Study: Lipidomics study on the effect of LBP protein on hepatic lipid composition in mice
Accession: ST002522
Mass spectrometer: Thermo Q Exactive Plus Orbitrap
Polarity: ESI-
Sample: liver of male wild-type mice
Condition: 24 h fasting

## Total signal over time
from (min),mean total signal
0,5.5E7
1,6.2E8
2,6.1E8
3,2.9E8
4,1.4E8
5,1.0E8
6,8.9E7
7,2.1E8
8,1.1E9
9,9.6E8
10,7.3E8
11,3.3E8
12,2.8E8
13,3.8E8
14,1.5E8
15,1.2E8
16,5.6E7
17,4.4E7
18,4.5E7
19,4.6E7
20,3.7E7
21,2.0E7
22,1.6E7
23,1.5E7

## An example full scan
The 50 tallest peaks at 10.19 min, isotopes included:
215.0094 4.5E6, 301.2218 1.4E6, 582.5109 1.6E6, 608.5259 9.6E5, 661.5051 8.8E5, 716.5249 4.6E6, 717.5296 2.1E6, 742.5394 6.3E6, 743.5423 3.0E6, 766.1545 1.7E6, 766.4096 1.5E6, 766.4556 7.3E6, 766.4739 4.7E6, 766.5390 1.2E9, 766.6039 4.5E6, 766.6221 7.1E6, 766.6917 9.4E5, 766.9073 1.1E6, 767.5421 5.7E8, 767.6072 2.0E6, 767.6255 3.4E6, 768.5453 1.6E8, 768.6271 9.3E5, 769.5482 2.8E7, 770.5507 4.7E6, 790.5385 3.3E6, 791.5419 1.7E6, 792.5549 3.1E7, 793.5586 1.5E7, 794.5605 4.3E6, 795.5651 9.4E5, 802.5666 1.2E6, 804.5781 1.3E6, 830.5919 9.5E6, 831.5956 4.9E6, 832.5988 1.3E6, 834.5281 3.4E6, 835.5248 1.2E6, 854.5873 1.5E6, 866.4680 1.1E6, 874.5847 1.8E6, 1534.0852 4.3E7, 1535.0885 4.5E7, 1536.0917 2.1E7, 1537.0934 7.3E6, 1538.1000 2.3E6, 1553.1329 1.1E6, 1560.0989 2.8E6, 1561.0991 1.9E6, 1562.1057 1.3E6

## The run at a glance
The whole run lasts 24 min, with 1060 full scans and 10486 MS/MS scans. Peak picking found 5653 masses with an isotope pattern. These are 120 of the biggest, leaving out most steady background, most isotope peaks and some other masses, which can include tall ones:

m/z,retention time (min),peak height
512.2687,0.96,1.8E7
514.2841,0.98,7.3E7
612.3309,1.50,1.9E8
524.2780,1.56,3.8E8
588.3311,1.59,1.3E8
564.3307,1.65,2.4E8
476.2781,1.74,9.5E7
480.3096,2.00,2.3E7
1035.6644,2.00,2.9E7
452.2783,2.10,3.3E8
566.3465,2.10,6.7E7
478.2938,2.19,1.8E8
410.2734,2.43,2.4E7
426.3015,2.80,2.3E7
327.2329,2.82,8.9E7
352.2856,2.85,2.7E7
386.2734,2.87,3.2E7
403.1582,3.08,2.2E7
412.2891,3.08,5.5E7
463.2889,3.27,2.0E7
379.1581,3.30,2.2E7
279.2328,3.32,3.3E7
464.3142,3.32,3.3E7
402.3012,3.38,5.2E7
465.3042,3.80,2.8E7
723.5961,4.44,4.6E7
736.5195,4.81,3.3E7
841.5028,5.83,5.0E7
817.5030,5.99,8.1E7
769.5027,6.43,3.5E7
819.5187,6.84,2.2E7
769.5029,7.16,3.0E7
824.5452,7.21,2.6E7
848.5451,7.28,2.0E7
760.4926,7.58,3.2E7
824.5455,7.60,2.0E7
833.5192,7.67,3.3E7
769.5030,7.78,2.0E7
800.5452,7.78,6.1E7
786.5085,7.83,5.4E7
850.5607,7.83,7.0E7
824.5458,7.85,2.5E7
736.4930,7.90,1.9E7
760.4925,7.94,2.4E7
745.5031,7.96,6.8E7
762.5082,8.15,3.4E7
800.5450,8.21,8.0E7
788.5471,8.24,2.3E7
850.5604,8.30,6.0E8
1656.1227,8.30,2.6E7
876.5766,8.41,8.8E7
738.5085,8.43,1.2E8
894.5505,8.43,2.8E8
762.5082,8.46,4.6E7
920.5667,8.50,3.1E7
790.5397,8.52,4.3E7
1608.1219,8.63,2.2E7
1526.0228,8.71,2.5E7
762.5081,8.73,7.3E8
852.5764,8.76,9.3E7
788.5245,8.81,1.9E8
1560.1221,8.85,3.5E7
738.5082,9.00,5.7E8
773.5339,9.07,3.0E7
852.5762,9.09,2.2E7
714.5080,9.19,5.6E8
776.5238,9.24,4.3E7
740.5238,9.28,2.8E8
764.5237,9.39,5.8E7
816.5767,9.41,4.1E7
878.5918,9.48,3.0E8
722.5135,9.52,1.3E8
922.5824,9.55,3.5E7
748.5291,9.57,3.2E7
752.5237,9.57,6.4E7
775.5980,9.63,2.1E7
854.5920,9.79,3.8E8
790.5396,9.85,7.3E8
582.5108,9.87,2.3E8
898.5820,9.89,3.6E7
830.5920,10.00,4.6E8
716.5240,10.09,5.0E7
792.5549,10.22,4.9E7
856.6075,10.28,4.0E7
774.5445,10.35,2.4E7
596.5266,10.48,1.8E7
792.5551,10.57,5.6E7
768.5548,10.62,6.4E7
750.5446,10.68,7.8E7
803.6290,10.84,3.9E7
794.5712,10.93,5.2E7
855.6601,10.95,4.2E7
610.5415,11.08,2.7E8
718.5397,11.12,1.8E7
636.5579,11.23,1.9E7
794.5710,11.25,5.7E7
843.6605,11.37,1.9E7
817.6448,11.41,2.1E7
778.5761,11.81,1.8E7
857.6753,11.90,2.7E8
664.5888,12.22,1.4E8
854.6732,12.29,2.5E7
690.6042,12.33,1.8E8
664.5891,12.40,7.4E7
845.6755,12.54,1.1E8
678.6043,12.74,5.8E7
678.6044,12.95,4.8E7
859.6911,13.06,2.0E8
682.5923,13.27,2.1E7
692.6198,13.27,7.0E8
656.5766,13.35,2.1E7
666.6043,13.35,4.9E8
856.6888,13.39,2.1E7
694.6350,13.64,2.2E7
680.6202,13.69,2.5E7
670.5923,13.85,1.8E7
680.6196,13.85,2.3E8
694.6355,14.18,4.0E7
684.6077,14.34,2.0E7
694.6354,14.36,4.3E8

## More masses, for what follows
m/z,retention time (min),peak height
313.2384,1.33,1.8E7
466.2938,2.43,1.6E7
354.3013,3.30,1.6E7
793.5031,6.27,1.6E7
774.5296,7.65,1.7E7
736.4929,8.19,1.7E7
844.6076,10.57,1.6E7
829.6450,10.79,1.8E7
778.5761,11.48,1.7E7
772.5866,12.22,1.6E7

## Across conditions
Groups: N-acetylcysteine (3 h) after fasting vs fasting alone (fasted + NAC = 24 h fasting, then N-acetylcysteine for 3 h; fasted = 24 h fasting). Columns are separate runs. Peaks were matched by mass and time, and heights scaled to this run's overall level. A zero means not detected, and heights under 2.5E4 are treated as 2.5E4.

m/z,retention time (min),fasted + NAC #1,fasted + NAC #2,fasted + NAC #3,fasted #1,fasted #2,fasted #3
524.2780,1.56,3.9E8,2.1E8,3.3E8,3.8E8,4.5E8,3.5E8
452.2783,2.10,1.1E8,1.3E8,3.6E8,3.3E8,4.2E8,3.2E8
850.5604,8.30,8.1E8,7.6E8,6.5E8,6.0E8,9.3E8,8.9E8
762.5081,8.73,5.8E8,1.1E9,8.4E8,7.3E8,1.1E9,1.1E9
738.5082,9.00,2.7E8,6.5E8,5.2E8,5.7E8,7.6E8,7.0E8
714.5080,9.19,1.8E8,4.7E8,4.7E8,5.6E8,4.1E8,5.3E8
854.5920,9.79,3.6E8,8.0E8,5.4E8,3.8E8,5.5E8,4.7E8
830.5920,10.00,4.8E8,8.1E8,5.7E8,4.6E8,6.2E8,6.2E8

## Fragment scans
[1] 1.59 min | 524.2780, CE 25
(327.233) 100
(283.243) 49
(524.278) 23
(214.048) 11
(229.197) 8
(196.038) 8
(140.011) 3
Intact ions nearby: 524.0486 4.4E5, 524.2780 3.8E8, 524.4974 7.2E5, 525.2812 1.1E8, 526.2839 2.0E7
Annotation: Level 3: LPE 22:6 | C27H44NO7P | [M-H]-. Double-bond position and branching are not determined.
Peaks:
- 524.278 precursor
- 327.233 C22H31O2- (loss of C5H12NO5P)
- 283.243 C21H31-
- 214.048 C5H13NO6P-
- 196.038 C5H11NO5P-

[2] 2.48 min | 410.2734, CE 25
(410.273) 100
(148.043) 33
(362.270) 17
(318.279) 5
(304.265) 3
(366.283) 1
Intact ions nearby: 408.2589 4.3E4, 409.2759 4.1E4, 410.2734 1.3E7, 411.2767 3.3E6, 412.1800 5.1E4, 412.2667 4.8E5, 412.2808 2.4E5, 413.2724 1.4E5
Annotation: Likely the lipid FA 18:2 amide of methionine (C23H41NO3S, [M-H]-).
Peaks:
- 410.273 precursor
- 362.270 C22H36NO3- (loss of CH4S)
- 318.279 C21H36NO- (loss of C2H4O2S)
- 304.265 C20H34NO- (loss of C3H6O2S)
- 148.043 C5H10NO2S-

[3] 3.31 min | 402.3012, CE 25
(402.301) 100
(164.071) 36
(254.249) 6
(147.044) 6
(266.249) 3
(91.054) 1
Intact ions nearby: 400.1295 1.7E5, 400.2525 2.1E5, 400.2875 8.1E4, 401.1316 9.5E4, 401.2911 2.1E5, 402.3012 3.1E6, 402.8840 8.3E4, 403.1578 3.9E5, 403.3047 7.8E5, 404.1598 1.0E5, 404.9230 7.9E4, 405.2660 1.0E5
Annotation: [M-H]- of C25H41NO3: Phe-C16:0, CCCCCCCCCCCCCCCC(=O)NC(Cc1ccccc1)C(=O)O, or an isomer much like it.
Peaks:
- 402.301 precursor
- 266.249 C17H32NO- (loss of C8H8O2)
- 254.249 C16H32NO- (loss of C9H8O2)
- 164.071 C9H10NO2-
- 147.044 C9H7O2-

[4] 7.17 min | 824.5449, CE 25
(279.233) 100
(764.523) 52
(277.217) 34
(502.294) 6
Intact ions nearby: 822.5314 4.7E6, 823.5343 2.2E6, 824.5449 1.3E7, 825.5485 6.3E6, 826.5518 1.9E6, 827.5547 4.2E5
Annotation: phosphatidylcholine; PC 18:2_18:3; C44H78NO8P; [M+HCOO]-. Chain lengths come from the fragments; sn-positions and double-bond positions are open.
Peaks:
- 764.523 C43H75NO8P- (loss of C2H4O2)
- 502.294 C25H45NO7P-
- 279.233 C18H31O2-
- 277.217 C18H29O2-

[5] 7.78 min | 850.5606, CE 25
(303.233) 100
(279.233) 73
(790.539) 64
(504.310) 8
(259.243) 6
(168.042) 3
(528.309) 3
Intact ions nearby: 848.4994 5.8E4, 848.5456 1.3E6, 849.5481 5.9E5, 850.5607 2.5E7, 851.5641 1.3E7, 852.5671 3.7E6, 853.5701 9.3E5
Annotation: [M+HCOO]- of PC 18:2_20:4, C46H80NO8P (rule-based lipid annotation).
Peaks:
- 790.539 C45H77NO8P- (loss of C2H4O2)
- 504.310 C25H47NO7P-
- 303.233 C20H31O2-
- 279.233 C18H31O2-
- 259.243 C19H31-

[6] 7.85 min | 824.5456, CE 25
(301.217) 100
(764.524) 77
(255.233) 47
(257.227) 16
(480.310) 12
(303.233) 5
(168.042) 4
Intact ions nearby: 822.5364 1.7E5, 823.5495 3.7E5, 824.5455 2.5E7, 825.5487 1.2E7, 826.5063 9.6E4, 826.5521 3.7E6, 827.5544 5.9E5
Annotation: Fragments are those of a phosphatidylcholine. Mass fits PC 16:0_20:5, C44H78NO8P, as [M+HCOO]-. Chain lengths come from the fragments; sn-positions and double-bond positions are open.
Peaks:
- 764.524 C43H75NO8P- (loss of C2H4O2)
- 480.310 C23H47NO7P-
- 303.233 C20H31O2-
- 301.217 C20H29O2-
- 257.227 C19H29-
- 255.233 C16H31O2-

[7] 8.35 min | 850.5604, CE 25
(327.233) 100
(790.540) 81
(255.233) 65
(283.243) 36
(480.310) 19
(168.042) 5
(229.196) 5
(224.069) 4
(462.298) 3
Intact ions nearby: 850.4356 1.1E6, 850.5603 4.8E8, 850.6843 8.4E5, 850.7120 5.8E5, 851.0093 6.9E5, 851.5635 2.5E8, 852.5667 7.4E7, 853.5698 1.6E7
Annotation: Level 3: PC 16:0_22:6 | C46H80NO8P | [M+HCOO]-.
Peaks:
- 790.540 C45H77NO8P- (loss of C2H4O2)
- 480.310 C23H47NO7P-
- 327.233 C22H31O2-
- 283.243 C21H31-
- 255.233 C16H31O2-
- 229.196 C17H25-
- 224.069 C7H15NO5P-
- 168.042 C4H11NO4P-

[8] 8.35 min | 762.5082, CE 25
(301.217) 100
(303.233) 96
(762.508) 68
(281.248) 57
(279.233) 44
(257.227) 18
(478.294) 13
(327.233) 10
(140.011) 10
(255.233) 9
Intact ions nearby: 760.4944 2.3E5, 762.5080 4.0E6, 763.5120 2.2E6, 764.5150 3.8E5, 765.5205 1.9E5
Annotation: Level 3: PE 38:6 | C43H74NO8P | [M-H]-.
Peaks:
- 762.508 precursor
- 478.294 C23H45NO7P-
- 327.233 C22H31O2-
- 303.233 C20H31O2-
- 301.217 C20H29O2-
- 281.248 C18H33O2-
- 279.233 C18H31O2-
- 257.227 C19H29-
- 255.233 C16H31O2-
- 140.011 C2H7NO4P-

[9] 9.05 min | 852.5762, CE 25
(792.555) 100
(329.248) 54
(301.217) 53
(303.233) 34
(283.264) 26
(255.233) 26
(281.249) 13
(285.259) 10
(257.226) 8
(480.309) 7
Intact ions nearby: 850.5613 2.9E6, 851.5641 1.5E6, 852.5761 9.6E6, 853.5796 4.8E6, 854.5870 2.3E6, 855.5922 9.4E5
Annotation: Level 3: PC 38:5 | C46H82NO8P | [M+HCOO]-.
Peaks:
- 792.555 C45H79NO8P- (loss of C2H4O2)
- 480.309 C23H47NO7P-
- 329.248 C22H33O2-
- 303.233 C20H31O2-
- 301.217 C20H29O2-
- 285.259 C21H33-
- 283.264 C18H35O2-
- 281.249 C18H33O2-
- 257.226 C19H29-
- 255.233 C16H31O2-

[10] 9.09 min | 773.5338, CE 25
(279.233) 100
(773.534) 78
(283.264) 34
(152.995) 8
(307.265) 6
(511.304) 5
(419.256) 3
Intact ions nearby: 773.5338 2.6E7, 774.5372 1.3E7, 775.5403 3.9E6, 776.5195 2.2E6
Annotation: phosphatidylglycerol (or its isomer BMP); PG 18:0_18:2; C42H79O10P; [M-H]-.
Peaks:
- 773.534 precursor
- 511.304 C24H48O9P-
- 307.265 C20H35O2-
- 283.264 C18H35O2-
- 279.233 C18H31O2-
- 152.995 C3H6O5P-

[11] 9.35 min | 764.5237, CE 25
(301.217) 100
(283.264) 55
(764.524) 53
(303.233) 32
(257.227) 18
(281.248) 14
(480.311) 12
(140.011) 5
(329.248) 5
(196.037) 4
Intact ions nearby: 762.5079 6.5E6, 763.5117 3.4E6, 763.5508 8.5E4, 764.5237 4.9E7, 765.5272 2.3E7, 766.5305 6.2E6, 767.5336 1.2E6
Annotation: Level 3: PE 18:0_20:5 | C43H76NO8P | [M-H]-. Chain lengths come from the fragments; sn-positions and double-bond positions are open.
Peaks:
- 764.524 precursor
- 329.248 C22H33O2-
- 303.233 C20H31O2-
- 301.217 C20H29O2-
- 283.264 C18H35O2-
- 281.248 C18H33O2-
- 257.227 C19H29-
- 196.037 C5H11NO5P-
- 140.011 C2H7NO4P-

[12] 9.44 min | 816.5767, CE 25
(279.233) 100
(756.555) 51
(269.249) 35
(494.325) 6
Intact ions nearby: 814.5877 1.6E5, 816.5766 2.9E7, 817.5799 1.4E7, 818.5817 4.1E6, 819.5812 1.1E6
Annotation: Lipid: PC 17:0_18:2 (C43H82NO8P, [M+HCOO]-).
Peaks:
- 756.555 C42H79NO8P- (loss of C2H4O2)
- 494.325 C24H49NO7P-
- 279.233 C18H31O2-
- 269.249 C17H33O2-

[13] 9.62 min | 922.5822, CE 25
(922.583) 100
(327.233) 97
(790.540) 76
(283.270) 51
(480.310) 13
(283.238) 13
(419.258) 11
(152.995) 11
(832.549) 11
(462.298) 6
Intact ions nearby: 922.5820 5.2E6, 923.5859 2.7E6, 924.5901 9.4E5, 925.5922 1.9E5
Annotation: Tentatively the lipid PS 42:6 (C48H82NO10P, [M+CH3COO]-).
Peaks:
- 922.583 precursor
- 832.549 C47H79NO9P- (loss of C3H6O3)
- 790.540 C45H77NO8P- (loss of C5H8O4)
- 480.310 C23H47NO7P-
- 462.298 C23H45NO6P-
- 327.233 C22H31O2-
- 152.995 C3H6O5P-

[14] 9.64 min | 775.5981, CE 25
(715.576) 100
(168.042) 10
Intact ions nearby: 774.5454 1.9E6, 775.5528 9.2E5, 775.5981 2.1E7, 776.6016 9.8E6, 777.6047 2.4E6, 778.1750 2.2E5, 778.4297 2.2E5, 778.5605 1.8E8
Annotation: Fragments are those of a sphingomyelin. Mass fits SM 36:1;O2, C41H83N2O6P, as [M+HCOO]-.
Peaks:
- 715.576 C40H80N2O6P- (loss of C2H4O2)
- 168.042 C4H11NO4P-

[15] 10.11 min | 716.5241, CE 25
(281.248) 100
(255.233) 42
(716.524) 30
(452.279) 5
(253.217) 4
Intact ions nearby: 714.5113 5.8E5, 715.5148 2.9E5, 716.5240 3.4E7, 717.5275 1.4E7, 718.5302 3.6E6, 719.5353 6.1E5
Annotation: Lipid: PE 16:0_18:1 (C39H76NO8P, [M-H]-).
Peaks:
- 716.524 precursor
- 452.279 C21H43NO7P-
- 281.248 C18H33O2-
- 255.233 C16H31O2-
- 253.217 C16H29O2-

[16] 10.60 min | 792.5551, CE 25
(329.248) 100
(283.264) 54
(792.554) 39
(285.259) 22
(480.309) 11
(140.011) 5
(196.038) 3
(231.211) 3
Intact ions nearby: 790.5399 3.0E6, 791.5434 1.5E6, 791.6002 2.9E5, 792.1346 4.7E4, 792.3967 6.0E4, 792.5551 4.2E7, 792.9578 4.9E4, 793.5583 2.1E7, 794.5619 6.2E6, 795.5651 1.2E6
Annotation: phosphatidylethanolamine; PE 18:0_22:5; C45H80NO8P; [M-H]-. Double-bond positions are not determined.
Peaks:
- 792.554 precursor
- 480.309 C23H47NO7P-
- 329.248 C22H33O2-
- 285.259 C21H33-
- 283.264 C18H35O2-
- 140.011 C2H7NO4P-

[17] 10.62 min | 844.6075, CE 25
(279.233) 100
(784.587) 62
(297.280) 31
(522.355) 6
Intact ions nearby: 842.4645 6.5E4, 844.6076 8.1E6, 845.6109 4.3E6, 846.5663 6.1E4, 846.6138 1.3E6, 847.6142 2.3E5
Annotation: PC 18:2_19:0, C45H86NO8P, [M+HCOO]-; phosphatidylcholine by its class-specific fragments. Chain lengths come from the fragments; sn-positions and double-bond positions are open.
Peaks:
- 784.587 C44H83NO8P- (loss of C2H4O2)
- 522.355 C26H53NO7P-
- 297.280 C19H37O2-
- 279.233 C18H31O2-

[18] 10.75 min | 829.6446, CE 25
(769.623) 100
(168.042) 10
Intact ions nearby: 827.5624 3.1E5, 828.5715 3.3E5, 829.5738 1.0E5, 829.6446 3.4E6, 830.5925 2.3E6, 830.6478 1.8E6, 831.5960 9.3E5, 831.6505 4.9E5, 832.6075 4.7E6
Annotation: Lipid SM 40:2;O2 (C45H89N2O6P, [M+HCOO]-); chains and positions are not fixed.
Peaks:
- 769.623 C44H86N2O6P- (loss of C2H4O2)
- 168.042 C4H11NO4P-

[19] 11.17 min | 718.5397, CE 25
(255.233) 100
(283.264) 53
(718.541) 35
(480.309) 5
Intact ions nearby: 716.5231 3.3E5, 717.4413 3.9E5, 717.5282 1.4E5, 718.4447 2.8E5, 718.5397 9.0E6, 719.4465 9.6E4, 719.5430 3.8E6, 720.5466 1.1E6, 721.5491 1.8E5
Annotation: phosphatidylethanolamine; PE 16:0_18:0; C39H78NO8P; [M-H]-.
Peaks:
- 718.541 precursor
- 480.309 C23H47NO7P-
- 283.264 C18H35O2-
- 255.233 C16H31O2-

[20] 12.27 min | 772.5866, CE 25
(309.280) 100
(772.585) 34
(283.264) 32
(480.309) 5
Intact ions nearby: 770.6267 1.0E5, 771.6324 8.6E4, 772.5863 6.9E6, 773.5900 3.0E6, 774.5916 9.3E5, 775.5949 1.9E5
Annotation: Lipid: PE 18:0_20:1 (C43H84NO8P, [M-H]-).
Peaks:
- 772.585 precursor
- 480.309 C23H47NO7P-
- 309.280 C20H37O2-
- 283.264 C18H35O2-

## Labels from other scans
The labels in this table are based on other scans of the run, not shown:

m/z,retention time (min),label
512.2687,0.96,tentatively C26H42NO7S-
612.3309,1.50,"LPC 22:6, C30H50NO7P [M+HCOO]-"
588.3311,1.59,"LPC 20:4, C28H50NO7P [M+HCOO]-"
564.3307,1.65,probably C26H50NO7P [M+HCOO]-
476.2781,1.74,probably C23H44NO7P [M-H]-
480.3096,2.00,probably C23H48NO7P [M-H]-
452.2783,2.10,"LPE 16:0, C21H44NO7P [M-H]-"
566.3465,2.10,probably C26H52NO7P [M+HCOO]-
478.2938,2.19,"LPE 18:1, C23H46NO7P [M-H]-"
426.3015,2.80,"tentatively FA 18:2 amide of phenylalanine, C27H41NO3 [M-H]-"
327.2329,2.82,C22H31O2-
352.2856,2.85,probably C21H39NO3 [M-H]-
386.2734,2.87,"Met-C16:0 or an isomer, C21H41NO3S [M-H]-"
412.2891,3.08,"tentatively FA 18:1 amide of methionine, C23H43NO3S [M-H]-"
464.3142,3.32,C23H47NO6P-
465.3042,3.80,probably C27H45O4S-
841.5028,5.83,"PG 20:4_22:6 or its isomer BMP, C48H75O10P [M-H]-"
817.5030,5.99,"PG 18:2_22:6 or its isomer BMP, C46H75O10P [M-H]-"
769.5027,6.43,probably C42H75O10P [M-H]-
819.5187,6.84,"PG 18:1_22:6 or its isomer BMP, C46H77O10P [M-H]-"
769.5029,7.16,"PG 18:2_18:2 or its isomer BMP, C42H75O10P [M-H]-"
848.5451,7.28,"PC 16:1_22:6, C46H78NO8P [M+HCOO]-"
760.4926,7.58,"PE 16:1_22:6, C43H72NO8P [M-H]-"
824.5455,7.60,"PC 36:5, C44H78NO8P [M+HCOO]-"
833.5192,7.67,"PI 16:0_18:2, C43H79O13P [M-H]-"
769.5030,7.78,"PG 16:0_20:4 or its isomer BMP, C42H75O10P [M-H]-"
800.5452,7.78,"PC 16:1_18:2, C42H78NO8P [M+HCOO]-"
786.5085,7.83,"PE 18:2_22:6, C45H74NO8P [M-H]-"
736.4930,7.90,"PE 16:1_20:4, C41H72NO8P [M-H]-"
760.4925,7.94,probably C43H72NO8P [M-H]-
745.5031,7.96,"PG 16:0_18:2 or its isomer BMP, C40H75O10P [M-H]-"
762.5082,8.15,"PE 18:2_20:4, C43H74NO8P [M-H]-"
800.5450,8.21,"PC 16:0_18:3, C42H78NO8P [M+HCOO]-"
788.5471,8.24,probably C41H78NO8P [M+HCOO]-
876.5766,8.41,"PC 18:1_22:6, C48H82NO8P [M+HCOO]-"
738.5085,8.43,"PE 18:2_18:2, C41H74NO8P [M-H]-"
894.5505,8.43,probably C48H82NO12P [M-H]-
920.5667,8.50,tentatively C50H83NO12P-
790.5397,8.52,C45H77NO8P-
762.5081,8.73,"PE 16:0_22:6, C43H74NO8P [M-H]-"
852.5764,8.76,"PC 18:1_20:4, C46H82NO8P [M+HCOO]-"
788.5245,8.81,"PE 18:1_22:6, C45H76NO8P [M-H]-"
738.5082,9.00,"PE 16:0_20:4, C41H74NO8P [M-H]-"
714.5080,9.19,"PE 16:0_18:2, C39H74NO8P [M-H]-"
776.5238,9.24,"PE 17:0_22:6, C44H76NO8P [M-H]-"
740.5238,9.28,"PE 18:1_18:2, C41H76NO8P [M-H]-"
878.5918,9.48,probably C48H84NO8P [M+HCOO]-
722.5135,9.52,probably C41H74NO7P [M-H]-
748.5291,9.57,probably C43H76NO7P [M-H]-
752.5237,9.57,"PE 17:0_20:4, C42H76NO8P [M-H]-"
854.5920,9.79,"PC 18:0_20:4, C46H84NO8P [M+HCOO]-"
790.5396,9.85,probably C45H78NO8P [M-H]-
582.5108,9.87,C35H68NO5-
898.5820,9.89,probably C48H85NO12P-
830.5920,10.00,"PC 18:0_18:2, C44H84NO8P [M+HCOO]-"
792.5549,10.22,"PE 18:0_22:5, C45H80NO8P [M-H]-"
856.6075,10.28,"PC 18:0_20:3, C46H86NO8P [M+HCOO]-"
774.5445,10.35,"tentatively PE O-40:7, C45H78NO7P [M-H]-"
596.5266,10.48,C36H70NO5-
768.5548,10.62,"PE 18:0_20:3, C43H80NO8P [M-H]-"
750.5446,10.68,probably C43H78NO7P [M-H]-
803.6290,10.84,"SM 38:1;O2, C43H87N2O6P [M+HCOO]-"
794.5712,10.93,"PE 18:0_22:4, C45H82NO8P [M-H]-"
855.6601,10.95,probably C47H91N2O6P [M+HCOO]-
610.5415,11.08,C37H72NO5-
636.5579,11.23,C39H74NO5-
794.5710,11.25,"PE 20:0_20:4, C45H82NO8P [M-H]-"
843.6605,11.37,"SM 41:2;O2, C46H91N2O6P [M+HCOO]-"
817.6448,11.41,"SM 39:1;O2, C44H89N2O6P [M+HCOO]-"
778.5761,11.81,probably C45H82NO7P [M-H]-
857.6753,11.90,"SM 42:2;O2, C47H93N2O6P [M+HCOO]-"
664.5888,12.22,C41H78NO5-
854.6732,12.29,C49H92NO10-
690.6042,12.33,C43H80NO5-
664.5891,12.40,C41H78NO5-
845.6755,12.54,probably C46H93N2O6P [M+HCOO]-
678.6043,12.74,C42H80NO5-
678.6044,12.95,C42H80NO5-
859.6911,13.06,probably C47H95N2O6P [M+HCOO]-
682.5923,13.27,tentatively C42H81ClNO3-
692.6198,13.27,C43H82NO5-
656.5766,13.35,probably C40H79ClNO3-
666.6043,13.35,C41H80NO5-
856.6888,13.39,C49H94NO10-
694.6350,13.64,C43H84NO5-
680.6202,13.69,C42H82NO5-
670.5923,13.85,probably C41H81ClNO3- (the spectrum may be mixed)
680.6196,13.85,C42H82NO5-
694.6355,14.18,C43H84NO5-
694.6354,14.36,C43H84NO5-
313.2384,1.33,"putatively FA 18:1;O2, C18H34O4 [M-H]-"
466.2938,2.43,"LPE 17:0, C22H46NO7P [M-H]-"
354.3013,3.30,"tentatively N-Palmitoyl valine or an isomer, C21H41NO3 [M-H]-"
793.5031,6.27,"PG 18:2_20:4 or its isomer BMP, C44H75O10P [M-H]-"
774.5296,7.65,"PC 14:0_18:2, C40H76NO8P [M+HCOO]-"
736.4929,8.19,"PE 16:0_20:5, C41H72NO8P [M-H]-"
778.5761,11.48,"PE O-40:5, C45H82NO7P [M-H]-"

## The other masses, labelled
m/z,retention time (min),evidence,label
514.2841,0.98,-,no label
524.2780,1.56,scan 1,"LPE 22:6, C27H44NO7P [M-H]-"
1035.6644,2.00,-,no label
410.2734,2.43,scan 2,"likely FA 18:2 amide of methionine, C23H41NO3S [M-H]-"
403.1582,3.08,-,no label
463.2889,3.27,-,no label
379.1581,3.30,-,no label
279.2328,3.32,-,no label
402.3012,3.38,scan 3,"Phe-C16:0 or an isomer, C25H41NO3 [M-H]-"
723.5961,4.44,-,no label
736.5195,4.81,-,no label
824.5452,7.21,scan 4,"PC 18:2_18:3, C44H78NO8P [M+HCOO]-"
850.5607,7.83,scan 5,"PC 18:2_20:4, C46H80NO8P [M+HCOO]-"
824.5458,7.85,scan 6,"PC 16:0_20:5, C44H78NO8P [M+HCOO]-"
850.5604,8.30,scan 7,"PC 16:0_22:6, C46H80NO8P [M+HCOO]-"
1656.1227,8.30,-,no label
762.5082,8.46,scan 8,"PE 38:6, C43H74NO8P [M-H]-"
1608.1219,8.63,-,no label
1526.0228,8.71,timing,probably [2M-H]- of the molecule that gives 762.5081 (PE 16:0_22:6)
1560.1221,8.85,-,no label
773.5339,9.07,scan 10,"PG 18:0_18:2 or its isomer BMP, C42H79O10P [M-H]-"
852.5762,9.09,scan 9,"PC 38:5, C46H82NO8P [M+HCOO]-"
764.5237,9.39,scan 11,"PE 18:0_20:5, C43H76NO8P [M-H]-"
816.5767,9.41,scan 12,"PC 17:0_18:2, C43H82NO8P [M+HCOO]-"
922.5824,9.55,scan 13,"tentatively PS 42:6, C48H82NO10P [M+CH3COO]-"
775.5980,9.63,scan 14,"SM 36:1;O2, C41H83N2O6P [M+HCOO]-"
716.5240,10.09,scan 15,"PE 16:0_18:1, C39H76NO8P [M-H]-"
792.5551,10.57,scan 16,"PE 18:0_22:5, C45H80NO8P [M-H]-"
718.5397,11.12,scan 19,"PE 16:0_18:0, C39H78NO8P [M-H]-"
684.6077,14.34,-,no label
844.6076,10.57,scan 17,"PC 18:2_19:0, C45H86NO8P [M+HCOO]-"
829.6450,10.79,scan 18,"SM 40:2;O2, C45H89N2O6P [M+HCOO]-"
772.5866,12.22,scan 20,"PE 18:0_20:1, C43H84NO8P [M-H]-"

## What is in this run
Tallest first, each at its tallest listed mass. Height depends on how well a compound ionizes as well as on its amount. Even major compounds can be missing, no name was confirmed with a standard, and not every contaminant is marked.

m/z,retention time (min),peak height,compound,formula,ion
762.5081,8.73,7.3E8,PE 16:0_22:6,C43H74NO8P,[M-H]-
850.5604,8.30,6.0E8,PC 16:0_22:6,C46H80NO8P,[M+HCOO]-
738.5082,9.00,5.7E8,PE 16:0_20:4,C41H74NO8P,[M-H]-
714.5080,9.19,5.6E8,PE 16:0_18:2,C39H74NO8P,[M-H]-
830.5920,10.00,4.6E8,PC 18:0_18:2,C44H84NO8P,[M+HCOO]-
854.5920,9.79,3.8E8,PC 18:0_20:4,C46H84NO8P,[M+HCOO]-
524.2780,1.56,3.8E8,LPE 22:6,C27H44NO7P,[M-H]-
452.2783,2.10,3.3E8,LPE 16:0,C21H44NO7P,[M-H]-
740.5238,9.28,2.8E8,PE 18:1_18:2,C41H76NO8P,[M-H]-
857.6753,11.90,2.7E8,SM 42:2;O2,C47H93N2O6P,[M+HCOO]-
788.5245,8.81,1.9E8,PE 18:1_22:6,C45H76NO8P,[M-H]-
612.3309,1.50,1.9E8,LPC 22:6,C30H50NO7P,[M+HCOO]-
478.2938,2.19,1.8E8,LPE 18:1,C23H46NO7P,[M-H]-
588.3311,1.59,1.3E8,LPC 20:4,C28H50NO7P,[M+HCOO]-
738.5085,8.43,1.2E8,PE 18:2_18:2,C41H74NO8P,[M-H]-
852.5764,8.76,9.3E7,PC 18:1_20:4,C46H82NO8P,[M+HCOO]-
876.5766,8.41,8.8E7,PC 18:1_22:6,C48H82NO8P,[M+HCOO]-
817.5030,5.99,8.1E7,PG 18:2_22:6 or its isomer BMP,C46H75O10P,[M-H]-
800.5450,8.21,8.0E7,PC 16:0_18:3,C42H78NO8P,[M+HCOO]-
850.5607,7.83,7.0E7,PC 18:2_20:4,C46H80NO8P,[M+HCOO]-
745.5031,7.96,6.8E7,PG 16:0_18:2 or its isomer BMP,C40H75O10P,[M-H]-
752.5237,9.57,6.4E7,PE 17:0_20:4,C42H76NO8P,[M-H]-
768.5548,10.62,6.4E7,PE 18:0_20:3,C43H80NO8P,[M-H]-
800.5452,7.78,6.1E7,PC 16:1_18:2,C42H78NO8P,[M+HCOO]-
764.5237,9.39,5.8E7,PE 18:0_20:5,C43H76NO8P,[M-H]-
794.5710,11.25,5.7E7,PE 20:0_20:4,C45H82NO8P,[M-H]-
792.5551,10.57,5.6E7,PE 18:0_22:5,C45H80NO8P,[M-H]-
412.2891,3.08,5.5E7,tentatively FA 18:1 amide of methionine,C23H43NO3S,[M-H]-
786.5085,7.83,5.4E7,PE 18:2_22:6,C45H74NO8P,[M-H]-
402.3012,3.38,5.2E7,Phe-C16:0 or an isomer,C25H41NO3,[M-H]-
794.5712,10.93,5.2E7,PE 18:0_22:4,C45H82NO8P,[M-H]-
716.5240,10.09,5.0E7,PE 16:0_18:1,C39H76NO8P,[M-H]-
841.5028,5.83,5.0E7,PG 20:4_22:6 or its isomer BMP,C48H75O10P,[M-H]-
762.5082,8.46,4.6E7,PE 38:6,C43H74NO8P,[M-H]-
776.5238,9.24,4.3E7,PE 17:0_22:6,C44H76NO8P,[M-H]-
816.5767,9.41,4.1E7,PC 17:0_18:2,C43H82NO8P,[M+HCOO]-
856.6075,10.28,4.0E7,PC 18:0_20:3,C46H86NO8P,[M+HCOO]-
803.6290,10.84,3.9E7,SM 38:1;O2,C43H87N2O6P,[M+HCOO]-
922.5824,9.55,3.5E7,tentatively PS 42:6,C48H82NO10P,[M+CH3COO]-
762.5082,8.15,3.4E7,PE 18:2_20:4,C43H74NO8P,[M-H]-
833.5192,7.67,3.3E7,PI 16:0_18:2,C43H79O13P,[M-H]-
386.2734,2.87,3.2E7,Met-C16:0 or an isomer,C21H41NO3S,[M-H]-
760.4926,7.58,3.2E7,PE 16:1_22:6,C43H72NO8P,[M-H]-
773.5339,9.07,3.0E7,PG 18:0_18:2 or its isomer BMP,C42H79O10P,[M-H]-
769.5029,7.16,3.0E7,PG 18:2_18:2 or its isomer BMP,C42H75O10P,[M-H]-
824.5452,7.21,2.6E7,PC 18:2_18:3,C44H78NO8P,[M+HCOO]-
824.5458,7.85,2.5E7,PC 16:0_20:5,C44H78NO8P,[M+HCOO]-
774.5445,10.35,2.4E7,tentatively PE O-40:7,C45H78NO7P,[M-H]-
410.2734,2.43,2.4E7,likely FA 18:2 amide of methionine,C23H41NO3S,[M-H]-
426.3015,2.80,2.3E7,tentatively FA 18:2 amide of phenylalanine,C27H41NO3,[M-H]-
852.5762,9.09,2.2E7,PC 38:5,C46H82NO8P,[M+HCOO]-
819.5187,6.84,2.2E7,PG 18:1_22:6 or its isomer BMP,C46H77O10P,[M-H]-
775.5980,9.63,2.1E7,SM 36:1;O2,C41H83N2O6P,[M+HCOO]-
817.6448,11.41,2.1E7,SM 39:1;O2,C44H89N2O6P,[M+HCOO]-
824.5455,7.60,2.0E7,PC 36:5,C44H78NO8P,[M+HCOO]-
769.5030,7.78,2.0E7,PG 16:0_20:4 or its isomer BMP,C42H75O10P,[M-H]-
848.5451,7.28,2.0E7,PC 16:1_22:6,C46H78NO8P,[M+HCOO]-
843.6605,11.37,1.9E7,SM 41:2;O2,C46H91N2O6P,[M+HCOO]-
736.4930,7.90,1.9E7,PE 16:1_20:4,C41H72NO8P,[M-H]-
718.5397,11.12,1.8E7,PE 16:0_18:0,C39H78NO8P,[M-H]-
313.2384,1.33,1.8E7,putatively FA 18:1;O2,C18H34O4,[M-H]-
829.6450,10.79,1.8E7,SM 40:2;O2,C45H89N2O6P,[M+HCOO]-
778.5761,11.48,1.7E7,PE O-40:5,C45H82NO7P,[M-H]-
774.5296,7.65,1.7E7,PC 14:0_18:2,C40H76NO8P,[M+HCOO]-
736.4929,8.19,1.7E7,PE 16:0_20:5,C41H72NO8P,[M-H]-
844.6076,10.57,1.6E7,PC 18:2_19:0,C45H86NO8P,[M+HCOO]-
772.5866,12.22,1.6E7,PE 18:0_20:1,C43H84NO8P,[M-H]-
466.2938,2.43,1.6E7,LPE 17:0,C22H46NO7P,[M-H]-
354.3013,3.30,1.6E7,tentatively N-Palmitoyl valine or an isomer,C21H41NO3,[M-H]-
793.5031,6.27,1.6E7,PG 18:2_20:4 or its isomer BMP,C44H75O10P,[M-H]-

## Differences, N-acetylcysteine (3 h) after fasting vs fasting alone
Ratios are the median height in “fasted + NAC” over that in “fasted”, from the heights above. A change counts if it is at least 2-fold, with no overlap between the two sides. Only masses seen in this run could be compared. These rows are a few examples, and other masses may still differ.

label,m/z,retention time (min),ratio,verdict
"PC 18:0_20:4, C46H84NO8P [M+HCOO]-",854.5920,9.79,1.1,no clear difference
"PC 18:0_18:2, C44H84NO8P [M+HCOO]-",830.5920,10.00,0.92,no clear difference
"PE 16:0_18:2, C39H74NO8P [M-H]-",714.5080,9.19,0.89,no clear difference
"LPE 22:6, C27H44NO7P [M-H]-",524.2780,1.56,0.87,no clear difference
"PC 16:0_22:6, C46H80NO8P [M+HCOO]-",850.5604,8.30,0.85,no clear difference
"PE 16:0_22:6, C43H74NO8P [M-H]-",762.5081,8.73,0.76,no clear difference
"PE 16:0_20:4, C41H74NO8P [M-H]-",738.5082,9.00,0.74,no clear difference
"LPE 16:0, C21H44NO7P [M-H]-",452.2783,2.10,0.39,no clear difference